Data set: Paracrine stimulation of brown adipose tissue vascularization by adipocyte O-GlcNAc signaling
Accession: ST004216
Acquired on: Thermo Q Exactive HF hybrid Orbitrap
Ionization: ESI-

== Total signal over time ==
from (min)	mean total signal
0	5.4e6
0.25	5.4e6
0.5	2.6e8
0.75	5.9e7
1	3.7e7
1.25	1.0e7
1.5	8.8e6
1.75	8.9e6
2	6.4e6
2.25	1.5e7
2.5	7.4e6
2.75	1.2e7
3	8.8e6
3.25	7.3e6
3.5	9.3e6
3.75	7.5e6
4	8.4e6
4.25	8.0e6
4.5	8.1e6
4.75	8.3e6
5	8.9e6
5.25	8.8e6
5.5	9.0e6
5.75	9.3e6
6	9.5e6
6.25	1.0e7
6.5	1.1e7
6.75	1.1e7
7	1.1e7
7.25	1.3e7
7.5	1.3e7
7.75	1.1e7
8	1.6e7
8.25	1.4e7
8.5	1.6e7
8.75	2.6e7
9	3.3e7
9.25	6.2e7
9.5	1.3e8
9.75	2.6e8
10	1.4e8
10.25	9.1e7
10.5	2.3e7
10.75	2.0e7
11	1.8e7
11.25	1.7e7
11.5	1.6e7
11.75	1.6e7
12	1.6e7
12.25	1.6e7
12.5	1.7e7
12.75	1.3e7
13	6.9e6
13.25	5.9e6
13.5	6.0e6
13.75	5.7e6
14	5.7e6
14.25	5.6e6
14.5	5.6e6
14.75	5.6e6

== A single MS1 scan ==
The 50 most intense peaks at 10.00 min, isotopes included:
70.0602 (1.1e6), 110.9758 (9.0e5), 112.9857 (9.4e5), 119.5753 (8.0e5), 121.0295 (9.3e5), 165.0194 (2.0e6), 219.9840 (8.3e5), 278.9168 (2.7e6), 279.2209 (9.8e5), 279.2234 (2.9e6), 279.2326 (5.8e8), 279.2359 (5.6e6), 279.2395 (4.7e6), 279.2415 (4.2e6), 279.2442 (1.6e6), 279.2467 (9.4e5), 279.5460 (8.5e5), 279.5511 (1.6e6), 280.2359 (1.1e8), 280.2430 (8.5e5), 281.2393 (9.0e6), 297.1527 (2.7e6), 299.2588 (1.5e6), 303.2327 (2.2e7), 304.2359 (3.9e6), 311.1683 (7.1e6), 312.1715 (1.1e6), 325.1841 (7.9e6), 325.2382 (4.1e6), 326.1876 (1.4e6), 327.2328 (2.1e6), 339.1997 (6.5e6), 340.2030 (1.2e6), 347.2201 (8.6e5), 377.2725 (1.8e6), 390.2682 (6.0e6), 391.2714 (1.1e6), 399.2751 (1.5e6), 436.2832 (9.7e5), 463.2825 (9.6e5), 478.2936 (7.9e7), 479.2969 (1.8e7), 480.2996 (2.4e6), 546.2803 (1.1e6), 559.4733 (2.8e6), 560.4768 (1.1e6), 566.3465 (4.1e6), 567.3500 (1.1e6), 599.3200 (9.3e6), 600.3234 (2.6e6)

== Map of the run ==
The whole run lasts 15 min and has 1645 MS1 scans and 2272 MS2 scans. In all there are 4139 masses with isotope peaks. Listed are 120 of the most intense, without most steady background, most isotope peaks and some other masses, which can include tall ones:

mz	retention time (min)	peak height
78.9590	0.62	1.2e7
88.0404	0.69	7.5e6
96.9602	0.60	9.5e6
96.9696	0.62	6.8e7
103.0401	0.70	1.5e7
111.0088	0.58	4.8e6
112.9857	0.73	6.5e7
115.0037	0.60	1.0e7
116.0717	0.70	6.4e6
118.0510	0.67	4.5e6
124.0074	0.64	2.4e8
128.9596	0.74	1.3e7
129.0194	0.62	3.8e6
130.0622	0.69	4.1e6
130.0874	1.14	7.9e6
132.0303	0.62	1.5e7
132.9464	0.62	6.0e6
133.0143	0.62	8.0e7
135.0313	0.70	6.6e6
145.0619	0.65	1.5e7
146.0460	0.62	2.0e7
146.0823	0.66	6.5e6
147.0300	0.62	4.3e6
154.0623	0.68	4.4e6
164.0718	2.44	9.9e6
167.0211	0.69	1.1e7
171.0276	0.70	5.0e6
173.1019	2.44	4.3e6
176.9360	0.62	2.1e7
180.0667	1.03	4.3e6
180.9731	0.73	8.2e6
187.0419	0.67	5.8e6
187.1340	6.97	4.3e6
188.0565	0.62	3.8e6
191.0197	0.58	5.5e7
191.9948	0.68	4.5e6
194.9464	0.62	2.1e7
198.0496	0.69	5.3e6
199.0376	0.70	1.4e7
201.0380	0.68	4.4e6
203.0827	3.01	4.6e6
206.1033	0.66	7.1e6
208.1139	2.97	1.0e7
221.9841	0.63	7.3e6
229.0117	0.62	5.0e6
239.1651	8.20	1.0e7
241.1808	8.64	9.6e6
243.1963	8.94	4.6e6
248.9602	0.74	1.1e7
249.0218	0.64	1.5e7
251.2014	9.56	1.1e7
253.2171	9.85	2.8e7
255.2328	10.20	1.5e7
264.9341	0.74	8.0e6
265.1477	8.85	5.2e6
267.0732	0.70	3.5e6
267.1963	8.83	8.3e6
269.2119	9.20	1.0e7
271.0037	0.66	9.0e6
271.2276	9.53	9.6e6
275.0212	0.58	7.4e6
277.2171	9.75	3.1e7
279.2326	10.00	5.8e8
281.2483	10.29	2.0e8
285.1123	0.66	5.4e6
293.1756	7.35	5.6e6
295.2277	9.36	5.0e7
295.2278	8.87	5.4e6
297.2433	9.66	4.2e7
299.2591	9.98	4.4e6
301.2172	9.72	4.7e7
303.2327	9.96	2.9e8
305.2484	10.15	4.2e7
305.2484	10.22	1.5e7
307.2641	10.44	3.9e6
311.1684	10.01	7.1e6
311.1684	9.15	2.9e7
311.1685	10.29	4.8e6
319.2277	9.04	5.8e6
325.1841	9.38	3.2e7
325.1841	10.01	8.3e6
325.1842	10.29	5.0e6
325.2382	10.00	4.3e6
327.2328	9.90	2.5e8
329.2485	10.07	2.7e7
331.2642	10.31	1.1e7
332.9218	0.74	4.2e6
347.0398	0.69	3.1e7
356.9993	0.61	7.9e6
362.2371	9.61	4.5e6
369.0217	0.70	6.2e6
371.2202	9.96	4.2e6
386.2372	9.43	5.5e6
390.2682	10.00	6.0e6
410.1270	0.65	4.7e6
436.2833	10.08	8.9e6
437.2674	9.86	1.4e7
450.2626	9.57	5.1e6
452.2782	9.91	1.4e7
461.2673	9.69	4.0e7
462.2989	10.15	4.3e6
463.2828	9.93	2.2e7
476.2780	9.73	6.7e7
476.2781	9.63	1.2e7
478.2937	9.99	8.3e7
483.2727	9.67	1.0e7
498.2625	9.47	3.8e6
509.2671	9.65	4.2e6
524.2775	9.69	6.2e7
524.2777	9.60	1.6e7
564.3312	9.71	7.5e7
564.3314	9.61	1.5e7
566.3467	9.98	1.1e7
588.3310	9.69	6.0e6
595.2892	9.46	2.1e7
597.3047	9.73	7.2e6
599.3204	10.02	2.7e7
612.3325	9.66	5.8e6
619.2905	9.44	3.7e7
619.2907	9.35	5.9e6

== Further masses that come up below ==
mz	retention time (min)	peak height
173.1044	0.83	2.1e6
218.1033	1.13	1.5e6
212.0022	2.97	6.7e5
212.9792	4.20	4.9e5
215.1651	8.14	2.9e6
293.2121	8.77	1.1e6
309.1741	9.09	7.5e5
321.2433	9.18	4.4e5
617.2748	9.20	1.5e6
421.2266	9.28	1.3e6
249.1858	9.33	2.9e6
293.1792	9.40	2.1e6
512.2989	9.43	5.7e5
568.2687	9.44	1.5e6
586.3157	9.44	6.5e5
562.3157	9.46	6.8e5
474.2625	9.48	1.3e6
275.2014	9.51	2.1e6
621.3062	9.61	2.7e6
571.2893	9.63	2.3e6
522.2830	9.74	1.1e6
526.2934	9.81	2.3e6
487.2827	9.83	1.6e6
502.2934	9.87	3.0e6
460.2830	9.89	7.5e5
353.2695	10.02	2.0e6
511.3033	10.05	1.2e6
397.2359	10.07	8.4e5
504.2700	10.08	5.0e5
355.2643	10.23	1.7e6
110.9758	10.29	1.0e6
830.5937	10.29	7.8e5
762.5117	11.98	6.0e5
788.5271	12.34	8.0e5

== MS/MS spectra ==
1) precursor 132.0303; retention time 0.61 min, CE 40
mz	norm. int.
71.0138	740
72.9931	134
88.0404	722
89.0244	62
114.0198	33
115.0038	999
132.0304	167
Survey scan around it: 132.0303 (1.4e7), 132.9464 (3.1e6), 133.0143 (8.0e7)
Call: C4H7NO4, seen as [M-H]-; assigned to Aspartic acid, NC(CC(=O)O)C(=O)O. (p = 0.95). Likely class: Carboxylic acids and derivatives.
Peak formulas, by exact mass: 71.0138 C3H3O2-; 72.9931 C2HO3-; 88.0404 C3H6NO2-; 89.0244 C3H5O3-; 115.0038 C4H3O4-; 132.0304 C4H6NO4- precursor
Ranked candidates for C4H7NO4 [M-H]-: 0.95 Aspartic acid, NC(CC(=O)O)C(=O)O; 0.05 none of these

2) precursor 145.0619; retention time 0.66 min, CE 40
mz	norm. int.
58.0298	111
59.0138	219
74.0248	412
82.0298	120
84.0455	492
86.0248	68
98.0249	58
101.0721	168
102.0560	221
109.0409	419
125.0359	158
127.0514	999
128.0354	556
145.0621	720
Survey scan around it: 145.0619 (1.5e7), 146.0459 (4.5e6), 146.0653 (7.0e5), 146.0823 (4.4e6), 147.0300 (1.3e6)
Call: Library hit: Glutamine; C5H10N2O3; [M-H]-; N=C(O)CCC(N)C(=O)O. The isomer Ala-gly (CC(N)C(=O)NCC(=O)O) fits about as well. Belongs to Organic acids and derivatives / Carboxylic acids and derivatives.
Peak formulas, by exact mass: 58.0298 C2H4NO-; 59.0138 C2H3O2-; 74.0248 C2H4NO2-; 82.0298 C4H4NO-; 84.0455 C4H6NO-; 86.0248 C3H4NO2-; 98.0249 C4H4NO2-; 101.0721 C4H9N2O-; 102.0560 C4H8NO2-; 109.0409 C5H5N2O-; 127.0514 C5H7N2O2-; 128.0354 C5H6NO3-; 145.0621 C5H9N2O3- precursor

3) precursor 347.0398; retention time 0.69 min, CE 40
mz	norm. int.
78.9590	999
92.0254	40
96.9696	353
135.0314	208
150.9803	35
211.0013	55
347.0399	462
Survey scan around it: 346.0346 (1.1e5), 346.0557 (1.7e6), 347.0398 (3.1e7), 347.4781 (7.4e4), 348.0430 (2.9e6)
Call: Putatively Inosine-5'-monophosphate (C10H13N4O8P, [M-H]-): P(=O)(O)(O)OCC1OC(n2cnc3c(=O)nc[nH]c32)C(O)C1O. Class: Nucleosides, nucleotides, and analogues > Purine nucleotides.
Peak formulas, by exact mass: 78.9590 O3P- metaphosphate; 92.0254 C4H2N3-; 96.9696 H2O4P- dihydrogen phosphate; 135.0314 C5H3N4O- (piece *n1cnc2c(=O)nc[nH]c21); 150.9803 C3H4O5P-; 211.0013 C5H8O7P- (piece *C1OC(COP(=O)(O)O)C(O)C1O); 347.0399 C10H12N4O8P- precursor

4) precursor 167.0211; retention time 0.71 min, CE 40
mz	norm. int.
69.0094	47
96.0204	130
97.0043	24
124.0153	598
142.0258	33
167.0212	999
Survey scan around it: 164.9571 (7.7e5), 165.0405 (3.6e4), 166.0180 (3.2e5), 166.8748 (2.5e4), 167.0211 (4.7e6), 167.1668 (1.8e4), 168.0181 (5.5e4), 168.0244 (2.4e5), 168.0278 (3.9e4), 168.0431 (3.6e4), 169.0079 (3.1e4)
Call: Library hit: Uric acid; C5H4N4O3; [M-H]-; Oc1nc(O)c2nc(O)[nH]c2n1. Belongs to Organoheterocyclic compounds > Imidazopyrimidines.
Peak formulas, by exact mass: 69.0094 C2HN2O-; 96.0204 C3H2N3O-; 97.0043 C3HN2O2-; 124.0153 C4H2N3O2-; 167.0212 C5H3N4O3- precursor

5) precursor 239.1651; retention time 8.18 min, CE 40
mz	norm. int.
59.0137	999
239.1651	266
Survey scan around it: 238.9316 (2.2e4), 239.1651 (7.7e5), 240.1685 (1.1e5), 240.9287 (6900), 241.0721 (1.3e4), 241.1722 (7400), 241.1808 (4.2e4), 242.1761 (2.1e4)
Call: A weak lead: FA 14:2;O, C14H24O3, [M-H]-. (p = 0.64).
Peak formulas, by exact mass: 59.0137 C2H3O2-; 239.1651 C14H23O3- precursor

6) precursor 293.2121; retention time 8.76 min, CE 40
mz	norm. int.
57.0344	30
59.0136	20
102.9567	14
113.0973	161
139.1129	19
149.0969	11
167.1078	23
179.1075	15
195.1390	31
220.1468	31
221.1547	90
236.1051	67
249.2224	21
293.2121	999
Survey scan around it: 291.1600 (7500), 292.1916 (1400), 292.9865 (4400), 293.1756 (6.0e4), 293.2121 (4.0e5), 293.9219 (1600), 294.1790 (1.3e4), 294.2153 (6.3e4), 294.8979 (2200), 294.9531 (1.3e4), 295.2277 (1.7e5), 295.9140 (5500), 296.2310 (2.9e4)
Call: Probably FA 18:3;O, C18H30O3, as [M-H]-. (p = 0.86).
Peak formulas, by exact mass: 57.0344 C3H5O-; 59.0136 C2H3O2-; 113.0973 C7H13O-; 139.1129 C9H15O-; 149.0969 C10H13O-; 167.1078 C10H15O2-; 179.1075 C11H15O2-; 195.1390 C12H19O2-; 220.1468 C14H20O2-•; 221.1547 C14H21O2-; 249.2224 C17H29O-; 293.2121 C18H29O3- precursor

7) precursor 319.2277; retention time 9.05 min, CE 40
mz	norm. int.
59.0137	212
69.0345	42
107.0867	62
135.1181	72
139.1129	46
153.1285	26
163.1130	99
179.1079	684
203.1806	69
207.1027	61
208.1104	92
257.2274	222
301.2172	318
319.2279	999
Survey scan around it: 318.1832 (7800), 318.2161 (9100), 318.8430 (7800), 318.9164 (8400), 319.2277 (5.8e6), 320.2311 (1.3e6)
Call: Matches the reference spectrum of FA 20:4;O: C20H32O3, ion [M-H]-. Compound class: fatty acid.
Peak formulas, by exact mass: 59.0137 C2H3O2-; 69.0345 C4H5O-; 107.0867 C8H11-; 135.1181 C10H15-; 139.1129 C9H15O-; 153.1285 C10H17O-; 163.1130 C11H15O-; 179.1079 C11H15O2-; 203.1806 C15H23-; 207.1027 C12H15O3-; 208.1104 C12H16O3-•; 257.2274 C19H29-; 301.2172 C20H29O2-; 319.2279 C20H31O3- precursor

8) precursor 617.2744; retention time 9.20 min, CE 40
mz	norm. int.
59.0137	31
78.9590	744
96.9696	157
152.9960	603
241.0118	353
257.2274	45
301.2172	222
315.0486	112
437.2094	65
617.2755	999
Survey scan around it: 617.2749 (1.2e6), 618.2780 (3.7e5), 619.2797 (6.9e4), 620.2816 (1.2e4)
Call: LPI 20:5, C29H47O12P, [M-H]-; lysophosphatidylinositol by its class-specific fragments.
Peak formulas, by exact mass: 59.0137 C2H3O2-; 78.9590 O3P-; 96.9696 H2O4P-; 152.9960 C3H6O5P-; 241.0118 C6H10O8P-; 257.2274 C19H29-; 301.2172 C20H29O2-; 315.0486 C9H16O10P-; 437.2094 C23H34O6P-; 617.2755 C29H46O12P- precursor

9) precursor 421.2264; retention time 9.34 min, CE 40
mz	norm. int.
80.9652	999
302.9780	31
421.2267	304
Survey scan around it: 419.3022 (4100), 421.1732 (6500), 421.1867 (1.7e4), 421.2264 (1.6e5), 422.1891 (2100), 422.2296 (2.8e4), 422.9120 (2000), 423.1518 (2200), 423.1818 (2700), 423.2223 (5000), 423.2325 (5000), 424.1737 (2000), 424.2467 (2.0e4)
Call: [M-H]- of C20H38O7S; best candidate, uncertain: Docusate, CCCCC(CC)COC(=O)CC(C(=O)OCC(CC)CCCC)S(=O)(=O)O. (p = 0.56). Likely class: Fatty Acyls.
Peak formulas, by exact mass: 80.9652 HO3S-; 421.2267 C20H37O7S- precursor
Ranked candidates for C20H38O7S [M-H]-: 0.56 Docusate, CCCCC(CC)COC(=O)CC(C(=O)OCC(CC)CCCC)S(=O)(=O)O; 0.12 1,4-dioctoxy-1,4-dioxobutane-2-sulfonic acid, CCCCCCCCOC(=O)CC(C(=O)OCCCCCCCC)S(=O)(=O)O; 0.32 none of these

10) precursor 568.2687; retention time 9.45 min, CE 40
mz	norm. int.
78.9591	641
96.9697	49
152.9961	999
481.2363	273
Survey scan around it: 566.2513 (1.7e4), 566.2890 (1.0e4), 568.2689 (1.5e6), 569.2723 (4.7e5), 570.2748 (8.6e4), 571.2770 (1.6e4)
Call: A weak lead: LPS 22:6, C28H44NO9P, [M-H]-. (p = 0.55).
Peak formulas, by exact mass: 78.9591 O3P-; 96.9697 H2O4P-; 152.9961 C3H6O5P-; 481.2363 C25H38O7P-

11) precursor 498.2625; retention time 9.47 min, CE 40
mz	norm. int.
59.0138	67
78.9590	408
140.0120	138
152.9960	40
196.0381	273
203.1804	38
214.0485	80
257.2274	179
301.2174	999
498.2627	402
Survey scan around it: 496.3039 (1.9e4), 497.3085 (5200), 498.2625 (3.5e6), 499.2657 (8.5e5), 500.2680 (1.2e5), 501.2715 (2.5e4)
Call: LPE 20:5, C25H42NO7P, [M-H]-; lysophosphatidylethanolamine by its class-specific fragments.
Peak formulas, by exact mass: 59.0138 C2H3O2-; 78.9590 O3P-; 140.0120 C2H7NO4P-; 196.0381 C5H11NO5P-; 214.0485 C5H13NO6P-; 257.2274 C19H29-; 301.2174 C20H29O2-; 498.2627 C25H41NO7P- precursor

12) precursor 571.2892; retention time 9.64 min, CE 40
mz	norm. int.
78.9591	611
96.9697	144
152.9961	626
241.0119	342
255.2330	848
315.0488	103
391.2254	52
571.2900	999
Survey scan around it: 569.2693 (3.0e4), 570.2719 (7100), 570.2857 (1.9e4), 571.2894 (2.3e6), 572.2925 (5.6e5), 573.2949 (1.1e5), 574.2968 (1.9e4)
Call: [M-H]- of LPI 16:0, C25H49O12P (rule-based lipid annotation).
Peak formulas, by exact mass: 78.9591 O3P-; 96.9697 H2O4P-; 152.9961 C3H6O5P-; 241.0119 C6H10O8P-; 255.2330 C16H31O2-; 315.0488 C9H16O10P-; 391.2254 C19H36O6P-; 571.2900 C25H48O12P- precursor

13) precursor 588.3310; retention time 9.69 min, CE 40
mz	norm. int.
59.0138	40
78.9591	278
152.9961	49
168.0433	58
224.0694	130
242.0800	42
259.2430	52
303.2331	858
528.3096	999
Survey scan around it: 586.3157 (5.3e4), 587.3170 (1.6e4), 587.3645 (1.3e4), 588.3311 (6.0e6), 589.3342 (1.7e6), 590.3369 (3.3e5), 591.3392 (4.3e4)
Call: Fragments are those of a lysophosphatidylcholine. Mass fits LPC 20:4, C28H50NO7P, as [M+HCOO]-. Double-bond position and branching are not determined.
Peak formulas, by exact mass: 59.0138 C2H3O2-; 78.9591 O3P-; 152.9961 C3H6O5P-; 168.0433 C4H11NO4P-; 224.0694 C7H15NO5P-; 242.0800 C7H17NO6P-; 259.2430 C19H31-; 303.2331 C20H31O2-; 528.3096 C27H47NO7P-

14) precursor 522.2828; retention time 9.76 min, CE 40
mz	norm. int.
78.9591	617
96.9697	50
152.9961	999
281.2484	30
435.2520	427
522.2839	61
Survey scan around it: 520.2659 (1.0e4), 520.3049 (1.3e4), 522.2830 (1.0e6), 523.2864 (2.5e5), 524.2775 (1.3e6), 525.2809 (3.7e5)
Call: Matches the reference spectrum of LPS 18:1: C24H46NO9P, ion [M-H]-. (lysophosphatidylserine).
Peak formulas, by exact mass: 78.9591 O3P-; 96.9697 H2O4P-; 152.9961 C3H6O5P-; 435.2520 C21H40O7P-; 522.2839 C24H45NO9P- precursor

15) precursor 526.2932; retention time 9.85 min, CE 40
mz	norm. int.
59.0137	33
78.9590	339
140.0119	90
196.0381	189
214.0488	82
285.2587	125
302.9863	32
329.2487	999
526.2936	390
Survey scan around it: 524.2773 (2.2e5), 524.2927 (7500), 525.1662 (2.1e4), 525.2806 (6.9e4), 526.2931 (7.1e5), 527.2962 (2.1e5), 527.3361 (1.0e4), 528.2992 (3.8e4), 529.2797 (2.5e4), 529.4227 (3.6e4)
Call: LPE 22:5, C27H46NO7P, [M-H]-; lysophosphatidylethanolamine by its class-specific fragments. The chain is known only by its carbons and double bonds.
Peak formulas, by exact mass: 78.9590 O3P-; 140.0119 C2H7NO4P-; 196.0381 C5H11NO5P-; 214.0488 C5H13NO6P-; 285.2587 C21H33-; 329.2487 C22H33O2-; 526.2936 C27H45NO7P- precursor

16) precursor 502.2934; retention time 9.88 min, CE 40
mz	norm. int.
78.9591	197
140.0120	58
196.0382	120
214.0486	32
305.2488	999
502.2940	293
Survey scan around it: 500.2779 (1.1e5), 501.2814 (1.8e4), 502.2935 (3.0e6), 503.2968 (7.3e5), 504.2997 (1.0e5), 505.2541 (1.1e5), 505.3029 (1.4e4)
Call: [M-H]- of LPE 20:3, C25H46NO7P (rule-based lipid annotation).
Peak formulas, by exact mass: 78.9591 O3P-; 140.0120 C2H7NO4P-; 196.0382 C5H11NO5P-; 305.2488 C20H33O2-; 502.2940 C25H45NO7P- precursor

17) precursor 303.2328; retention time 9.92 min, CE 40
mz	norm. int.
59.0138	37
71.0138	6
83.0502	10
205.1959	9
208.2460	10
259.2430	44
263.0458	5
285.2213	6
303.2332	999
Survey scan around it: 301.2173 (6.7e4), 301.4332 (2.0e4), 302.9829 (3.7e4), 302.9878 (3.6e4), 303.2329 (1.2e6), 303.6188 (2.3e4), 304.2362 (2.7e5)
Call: Lipid FA 20:4 (C20H32O2, [M-H]-), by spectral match. (fatty acid).
Peak formulas, by exact mass: 59.0138 C2H3O2-; 71.0138 C3H3O2-; 83.0502 C5H7O-; 205.1959 C15H25-; 259.2430 C19H31-; 285.2213 C20H29O-; 303.2332 C20H31O2- precursor

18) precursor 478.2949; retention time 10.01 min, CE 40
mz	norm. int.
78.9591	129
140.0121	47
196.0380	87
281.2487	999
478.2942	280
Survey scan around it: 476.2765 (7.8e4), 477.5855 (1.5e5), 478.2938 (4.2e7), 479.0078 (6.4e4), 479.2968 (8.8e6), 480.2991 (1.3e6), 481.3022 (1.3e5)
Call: Level 3: LPE 18:1 | C23H46NO7P | [M-H]-.
Peak formulas, by exact mass: 78.9591 O3P-; 140.0121 C2H7NO4P-; 196.0380 C5H11NO5P-; 281.2487 C18H33O2-; 478.2942 C23H45NO7P- precursor

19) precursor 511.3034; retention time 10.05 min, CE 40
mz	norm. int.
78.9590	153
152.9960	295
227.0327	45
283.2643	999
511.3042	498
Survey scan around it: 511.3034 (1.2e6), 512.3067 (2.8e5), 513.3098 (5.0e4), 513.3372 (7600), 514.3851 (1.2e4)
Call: Lipid: LPG 18:0 (C24H49O9P, [M-H]-).
Peak formulas, by exact mass: 78.9590 O3P-; 152.9960 C3H6O5P-; 227.0327 C6H12O7P-; 283.2643 C18H35O2-; 511.3042 C24H48O9P- precursor

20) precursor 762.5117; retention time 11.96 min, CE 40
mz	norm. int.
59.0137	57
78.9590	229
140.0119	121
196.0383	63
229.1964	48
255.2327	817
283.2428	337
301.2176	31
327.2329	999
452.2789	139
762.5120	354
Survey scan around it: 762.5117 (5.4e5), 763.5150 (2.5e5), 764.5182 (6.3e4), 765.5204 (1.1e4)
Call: Fragments are those of a phosphatidylethanolamine. Mass fits PE 16:0_22:6, C43H74NO8P, as [M-H]-.
Peak formulas, by exact mass: 59.0137 C2H3O2-; 78.9590 O3P-; 140.0119 C2H7NO4P-; 196.0383 C5H11NO5P-; 229.1964 C17H25-; 255.2327 C16H31O2-; 283.2428 C21H31-; 327.2329 C22H31O2-; 762.5120 C43H73NO8P- precursor

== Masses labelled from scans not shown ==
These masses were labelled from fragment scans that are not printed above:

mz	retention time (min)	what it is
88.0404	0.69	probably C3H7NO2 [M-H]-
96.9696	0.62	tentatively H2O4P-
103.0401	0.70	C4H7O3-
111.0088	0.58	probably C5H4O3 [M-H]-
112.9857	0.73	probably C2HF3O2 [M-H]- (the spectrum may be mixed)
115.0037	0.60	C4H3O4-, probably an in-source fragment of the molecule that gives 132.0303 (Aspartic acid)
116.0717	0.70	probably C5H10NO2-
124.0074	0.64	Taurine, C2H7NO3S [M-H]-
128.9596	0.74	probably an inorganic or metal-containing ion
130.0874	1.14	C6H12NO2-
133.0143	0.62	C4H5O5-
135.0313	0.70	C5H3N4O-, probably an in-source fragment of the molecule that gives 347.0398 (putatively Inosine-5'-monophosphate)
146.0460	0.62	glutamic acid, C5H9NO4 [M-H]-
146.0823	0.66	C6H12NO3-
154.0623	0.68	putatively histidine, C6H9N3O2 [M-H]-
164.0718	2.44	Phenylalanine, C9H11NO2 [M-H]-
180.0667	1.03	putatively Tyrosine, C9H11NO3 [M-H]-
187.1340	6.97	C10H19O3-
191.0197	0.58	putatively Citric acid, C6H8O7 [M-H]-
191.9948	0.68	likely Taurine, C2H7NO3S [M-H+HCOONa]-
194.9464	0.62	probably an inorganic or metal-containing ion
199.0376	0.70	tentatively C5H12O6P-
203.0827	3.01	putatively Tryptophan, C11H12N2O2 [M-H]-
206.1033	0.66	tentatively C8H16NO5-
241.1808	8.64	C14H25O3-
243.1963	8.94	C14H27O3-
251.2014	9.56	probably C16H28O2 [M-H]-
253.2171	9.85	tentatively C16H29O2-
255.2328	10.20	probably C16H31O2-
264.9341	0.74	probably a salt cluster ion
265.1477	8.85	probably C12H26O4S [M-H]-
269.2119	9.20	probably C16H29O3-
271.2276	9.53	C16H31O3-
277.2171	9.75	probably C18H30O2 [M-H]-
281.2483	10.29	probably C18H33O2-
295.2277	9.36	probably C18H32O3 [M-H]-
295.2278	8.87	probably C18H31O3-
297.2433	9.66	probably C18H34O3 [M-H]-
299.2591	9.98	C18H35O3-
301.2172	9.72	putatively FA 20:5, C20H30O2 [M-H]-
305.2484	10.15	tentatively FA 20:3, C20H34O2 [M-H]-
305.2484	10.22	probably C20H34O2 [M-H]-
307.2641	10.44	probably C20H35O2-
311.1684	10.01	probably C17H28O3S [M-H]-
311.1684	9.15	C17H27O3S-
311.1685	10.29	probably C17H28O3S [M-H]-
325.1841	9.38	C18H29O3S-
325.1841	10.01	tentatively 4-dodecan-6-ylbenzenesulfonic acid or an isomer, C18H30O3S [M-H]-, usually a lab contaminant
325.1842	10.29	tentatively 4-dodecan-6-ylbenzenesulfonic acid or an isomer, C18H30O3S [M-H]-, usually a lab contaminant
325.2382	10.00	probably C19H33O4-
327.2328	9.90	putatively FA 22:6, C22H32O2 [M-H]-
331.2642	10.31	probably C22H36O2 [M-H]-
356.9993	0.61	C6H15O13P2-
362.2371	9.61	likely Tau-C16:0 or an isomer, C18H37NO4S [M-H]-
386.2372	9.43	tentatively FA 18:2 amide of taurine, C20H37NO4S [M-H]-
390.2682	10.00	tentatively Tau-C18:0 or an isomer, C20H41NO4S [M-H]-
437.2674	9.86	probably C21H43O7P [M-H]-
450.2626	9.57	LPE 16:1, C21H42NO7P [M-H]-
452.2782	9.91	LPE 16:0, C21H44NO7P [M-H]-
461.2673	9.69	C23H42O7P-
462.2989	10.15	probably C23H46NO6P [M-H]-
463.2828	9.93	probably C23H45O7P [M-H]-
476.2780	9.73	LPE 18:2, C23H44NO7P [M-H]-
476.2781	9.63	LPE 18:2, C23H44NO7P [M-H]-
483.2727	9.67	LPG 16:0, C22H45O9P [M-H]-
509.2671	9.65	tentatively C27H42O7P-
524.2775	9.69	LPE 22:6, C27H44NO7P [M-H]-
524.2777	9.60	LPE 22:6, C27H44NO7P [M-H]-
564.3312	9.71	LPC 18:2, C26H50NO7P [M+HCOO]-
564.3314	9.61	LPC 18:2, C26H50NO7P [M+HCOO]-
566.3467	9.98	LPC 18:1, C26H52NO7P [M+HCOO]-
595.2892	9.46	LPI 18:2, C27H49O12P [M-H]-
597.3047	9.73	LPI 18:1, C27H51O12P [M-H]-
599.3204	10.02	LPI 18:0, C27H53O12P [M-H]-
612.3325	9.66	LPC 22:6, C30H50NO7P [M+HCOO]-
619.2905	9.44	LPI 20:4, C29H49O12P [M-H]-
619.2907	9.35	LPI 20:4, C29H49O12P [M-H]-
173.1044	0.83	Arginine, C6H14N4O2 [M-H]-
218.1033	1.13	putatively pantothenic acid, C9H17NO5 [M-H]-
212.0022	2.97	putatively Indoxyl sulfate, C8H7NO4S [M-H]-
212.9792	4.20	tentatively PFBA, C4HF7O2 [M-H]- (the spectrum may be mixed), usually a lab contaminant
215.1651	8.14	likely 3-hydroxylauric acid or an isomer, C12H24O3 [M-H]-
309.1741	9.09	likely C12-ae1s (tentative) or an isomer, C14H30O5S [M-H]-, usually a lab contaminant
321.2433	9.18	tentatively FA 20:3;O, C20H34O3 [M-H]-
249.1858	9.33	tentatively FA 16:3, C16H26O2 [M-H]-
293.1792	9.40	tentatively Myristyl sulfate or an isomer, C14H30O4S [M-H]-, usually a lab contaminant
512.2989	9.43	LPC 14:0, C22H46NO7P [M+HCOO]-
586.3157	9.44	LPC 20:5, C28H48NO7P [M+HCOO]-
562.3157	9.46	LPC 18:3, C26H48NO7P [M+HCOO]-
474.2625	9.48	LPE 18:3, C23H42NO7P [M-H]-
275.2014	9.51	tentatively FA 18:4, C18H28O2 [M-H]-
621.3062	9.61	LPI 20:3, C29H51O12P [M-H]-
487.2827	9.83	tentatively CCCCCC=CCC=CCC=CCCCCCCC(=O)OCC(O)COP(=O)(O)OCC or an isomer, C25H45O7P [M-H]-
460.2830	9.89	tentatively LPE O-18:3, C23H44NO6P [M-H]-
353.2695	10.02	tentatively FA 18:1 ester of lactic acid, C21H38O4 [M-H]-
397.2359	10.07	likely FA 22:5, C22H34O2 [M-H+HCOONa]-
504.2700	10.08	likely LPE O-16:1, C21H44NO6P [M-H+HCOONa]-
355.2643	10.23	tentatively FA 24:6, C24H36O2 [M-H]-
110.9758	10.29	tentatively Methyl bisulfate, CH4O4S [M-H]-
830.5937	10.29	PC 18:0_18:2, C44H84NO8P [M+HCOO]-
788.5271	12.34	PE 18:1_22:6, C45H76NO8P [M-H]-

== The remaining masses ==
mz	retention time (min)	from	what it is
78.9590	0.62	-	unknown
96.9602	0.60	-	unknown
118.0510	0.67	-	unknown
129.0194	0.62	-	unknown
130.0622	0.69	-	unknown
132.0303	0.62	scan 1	Aspartic acid, C4H7NO4 [M-H]-
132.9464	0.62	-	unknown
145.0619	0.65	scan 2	putatively Glutamine or an isomer, C5H10N2O3 [M-H]-
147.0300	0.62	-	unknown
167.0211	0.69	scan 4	putatively Uric acid, C5H4N4O3 [M-H]-
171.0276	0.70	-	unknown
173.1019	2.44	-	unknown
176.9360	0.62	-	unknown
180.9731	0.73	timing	probably [M-H+HCOONa]- of the molecule that gives 112.9857 (C2HF3O2)
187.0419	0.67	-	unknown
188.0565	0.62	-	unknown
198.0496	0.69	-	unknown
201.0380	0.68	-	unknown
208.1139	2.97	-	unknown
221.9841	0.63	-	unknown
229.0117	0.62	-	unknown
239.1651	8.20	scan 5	tentatively FA 14:2;O, C14H24O3 [M-H]-
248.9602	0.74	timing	probably [2M+Na-2H]- of the molecule that gives 112.9857 (C2HF3O2)
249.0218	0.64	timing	probably [2M-H]- of the molecule that gives 124.0074 (Taurine)
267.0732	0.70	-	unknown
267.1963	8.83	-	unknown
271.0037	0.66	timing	probably [2M+Na-2H]- of the molecule that gives 124.0074 (Taurine)
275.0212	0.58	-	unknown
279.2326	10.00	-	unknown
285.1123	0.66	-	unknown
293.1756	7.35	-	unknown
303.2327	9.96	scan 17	putatively FA 20:4, C20H32O2 [M-H]-
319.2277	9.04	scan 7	putatively FA 20:4;O, C20H32O3 [M-H]-
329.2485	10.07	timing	probably [M-H]- of the molecule that gives 397.2359 (likely FA 22:5)
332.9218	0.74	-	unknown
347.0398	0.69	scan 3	putatively Inosine-5'-monophosphate, C10H13N4O8P [M-H]-
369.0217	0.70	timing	probably [M+Na-2H]- of the molecule that gives 347.0398 (putatively Inosine-5'-monophosphate)
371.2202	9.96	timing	probably [M-H+HCOONa]- of the molecule that gives 303.2327 (putatively FA 20:4)
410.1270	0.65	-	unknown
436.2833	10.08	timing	probably [M-H]- of the molecule that gives 504.2700 (likely LPE O-16:1)
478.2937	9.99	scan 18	LPE 18:1, C23H46NO7P [M-H]-
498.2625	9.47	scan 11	LPE 20:5, C25H42NO7P [M-H]-
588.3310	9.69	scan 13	LPC 20:4, C28H50NO7P [M+HCOO]-
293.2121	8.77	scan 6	likely FA 18:3;O, C18H30O3 [M-H]-
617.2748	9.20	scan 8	LPI 20:5, C29H47O12P [M-H]-
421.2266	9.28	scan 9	tentatively Docusate, C20H38O7S [M-H]-, usually a lab contaminant
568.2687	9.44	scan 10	tentatively LPS 22:6, C28H44NO9P [M-H]-
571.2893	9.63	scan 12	LPI 16:0, C25H49O12P [M-H]-
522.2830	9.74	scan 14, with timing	putatively LPS 18:1, C24H46NO9P [M-H]-, though it may just be [M+HCOO]- of the molecule that gives 476.2780 (LPE 18:2)
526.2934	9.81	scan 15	LPE 22:5, C27H46NO7P [M-H]-
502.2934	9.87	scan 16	LPE 20:3, C25H46NO7P [M-H]-
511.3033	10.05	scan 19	LPG 18:0, C24H49O9P [M-H]-
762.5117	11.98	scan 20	PE 16:0_22:6, C43H74NO8P [M-H]-

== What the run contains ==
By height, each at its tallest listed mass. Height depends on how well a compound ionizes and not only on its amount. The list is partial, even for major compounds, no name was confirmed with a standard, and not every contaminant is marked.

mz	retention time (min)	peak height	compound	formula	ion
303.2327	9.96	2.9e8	putatively FA 20:4	C20H32O2	[M-H]-
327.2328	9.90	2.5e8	putatively FA 22:6	C22H32O2	[M-H]-
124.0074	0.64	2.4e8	Taurine	C2H7NO3S	[M-H]-
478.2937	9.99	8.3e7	LPE 18:1	C23H46NO7P	[M-H]-
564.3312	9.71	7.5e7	LPC 18:2	C26H50NO7P	[M+HCOO]-
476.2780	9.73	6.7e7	LPE 18:2	C23H44NO7P	[M-H]-
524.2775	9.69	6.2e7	LPE 22:6	C27H44NO7P	[M-H]-
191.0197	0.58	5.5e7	putatively Citric acid	C6H8O7	[M-H]-
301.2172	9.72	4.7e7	putatively FA 20:5	C20H30O2	[M-H]-
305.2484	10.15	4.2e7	tentatively FA 20:3	C20H34O2	[M-H]-
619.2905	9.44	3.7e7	LPI 20:4	C29H49O12P	[M-H]-
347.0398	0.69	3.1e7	putatively Inosine-5'-monophosphate	C10H13N4O8P	[M-H]-
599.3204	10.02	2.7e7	LPI 18:0	C27H53O12P	[M-H]-
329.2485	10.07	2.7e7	likely FA 22:5	C22H34O2	probably [M-H]-
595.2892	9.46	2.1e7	LPI 18:2	C27H49O12P	[M-H]-
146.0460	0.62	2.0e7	glutamic acid	C5H9NO4	[M-H]-
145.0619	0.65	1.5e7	putatively Glutamine or an isomer	C5H10N2O3	[M-H]-
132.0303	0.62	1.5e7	Aspartic acid	C4H7NO4	[M-H]-
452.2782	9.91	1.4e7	LPE 16:0	C21H44NO7P	[M-H]-
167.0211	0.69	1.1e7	putatively Uric acid	C5H4N4O3	[M-H]-
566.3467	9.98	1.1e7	LPC 18:1	C26H52NO7P	[M+HCOO]-
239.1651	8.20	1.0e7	tentatively FA 14:2;O	C14H24O3	[M-H]-
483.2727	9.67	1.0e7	LPG 16:0	C22H45O9P	[M-H]-
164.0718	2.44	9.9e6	Phenylalanine	C9H11NO2	[M-H]-
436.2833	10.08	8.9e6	likely LPE O-16:1	C21H44NO6P	probably [M-H]-
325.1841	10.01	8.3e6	tentatively 4-dodecan-6-ylbenzenesulfonic acid or an isomer, usually a lab contaminant	C18H30O3S	[M-H]-
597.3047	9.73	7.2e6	LPI 18:1	C27H51O12P	[M-H]-
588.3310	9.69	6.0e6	LPC 20:4	C28H50NO7P	[M+HCOO]-
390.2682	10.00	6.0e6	tentatively Tau-C18:0 or an isomer	C20H41NO4S	[M-H]-
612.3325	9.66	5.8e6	LPC 22:6	C30H50NO7P	[M+HCOO]-
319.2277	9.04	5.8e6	putatively FA 20:4;O	C20H32O3	[M-H]-
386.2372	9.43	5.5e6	tentatively FA 18:2 amide of taurine	C20H37NO4S	[M-H]-
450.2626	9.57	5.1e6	LPE 16:1	C21H42NO7P	[M-H]-
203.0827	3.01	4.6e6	putatively Tryptophan	C11H12N2O2	[M-H]-
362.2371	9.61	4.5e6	likely Tau-C16:0 or an isomer	C18H37NO4S	[M-H]-
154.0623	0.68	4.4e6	putatively histidine	C6H9N3O2	[M-H]-
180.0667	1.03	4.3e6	putatively Tyrosine	C9H11NO3	[M-H]-
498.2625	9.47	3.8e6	LPE 20:5	C25H42NO7P	[M-H]-
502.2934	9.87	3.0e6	LPE 20:3	C25H46NO7P	[M-H]-
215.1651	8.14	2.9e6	likely 3-hydroxylauric acid or an isomer	C12H24O3	[M-H]-
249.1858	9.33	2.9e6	tentatively FA 16:3	C16H26O2	[M-H]-
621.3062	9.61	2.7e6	LPI 20:3	C29H51O12P	[M-H]-
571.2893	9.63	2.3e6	LPI 16:0	C25H49O12P	[M-H]-
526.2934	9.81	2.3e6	LPE 22:5	C27H46NO7P	[M-H]-
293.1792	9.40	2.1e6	tentatively Myristyl sulfate or an isomer, usually a lab contaminant	C14H30O4S	[M-H]-
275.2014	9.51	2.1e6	tentatively FA 18:4	C18H28O2	[M-H]-
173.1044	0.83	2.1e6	Arginine	C6H14N4O2	[M-H]-
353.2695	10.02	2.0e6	tentatively FA 18:1 ester of lactic acid	C21H38O4	[M-H]-
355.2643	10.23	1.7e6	tentatively FA 24:6	C24H36O2	[M-H]-
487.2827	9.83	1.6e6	tentatively CCCCCC=CCC=CCC=CCCCCCCC(=O)OCC(O)COP(=O)(O)OCC or an isomer	C25H45O7P	[M-H]-
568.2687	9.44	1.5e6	tentatively LPS 22:6	C28H44NO9P	[M-H]-
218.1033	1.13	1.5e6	putatively pantothenic acid	C9H17NO5	[M-H]-
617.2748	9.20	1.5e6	LPI 20:5	C29H47O12P	[M-H]-
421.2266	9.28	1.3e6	tentatively Docusate, usually a lab contaminant	C20H38O7S	[M-H]-
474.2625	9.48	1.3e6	LPE 18:3	C23H42NO7P	[M-H]-
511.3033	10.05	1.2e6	LPG 18:0	C24H49O9P	[M-H]-
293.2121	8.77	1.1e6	likely FA 18:3;O	C18H30O3	[M-H]-
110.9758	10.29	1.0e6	tentatively Methyl bisulfate	CH4O4S	[M-H]-
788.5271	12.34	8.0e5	PE 18:1_22:6	C45H76NO8P	[M-H]-
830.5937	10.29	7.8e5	PC 18:0_18:2	C44H84NO8P	[M+HCOO]-
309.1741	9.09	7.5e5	likely C12-ae1s (tentative) or an isomer, usually a lab contaminant	C14H30O5S	[M-H]-
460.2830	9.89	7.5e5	tentatively LPE O-18:3	C23H44NO6P	[M-H]-
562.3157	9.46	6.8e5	LPC 18:3	C26H48NO7P	[M+HCOO]-
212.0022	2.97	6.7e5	putatively Indoxyl sulfate	C8H7NO4S	[M-H]-
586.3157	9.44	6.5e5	LPC 20:5	C28H48NO7P	[M+HCOO]-
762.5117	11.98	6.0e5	PE 16:0_22:6	C43H74NO8P	[M-H]-
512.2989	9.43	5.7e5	LPC 14:0	C22H46NO7P	[M+HCOO]-
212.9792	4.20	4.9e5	tentatively PFBA (the spectrum may be mixed), usually a lab contaminant	C4HF7O2	[M-H]-
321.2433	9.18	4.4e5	tentatively FA 20:3;O	C20H34O3	[M-H]-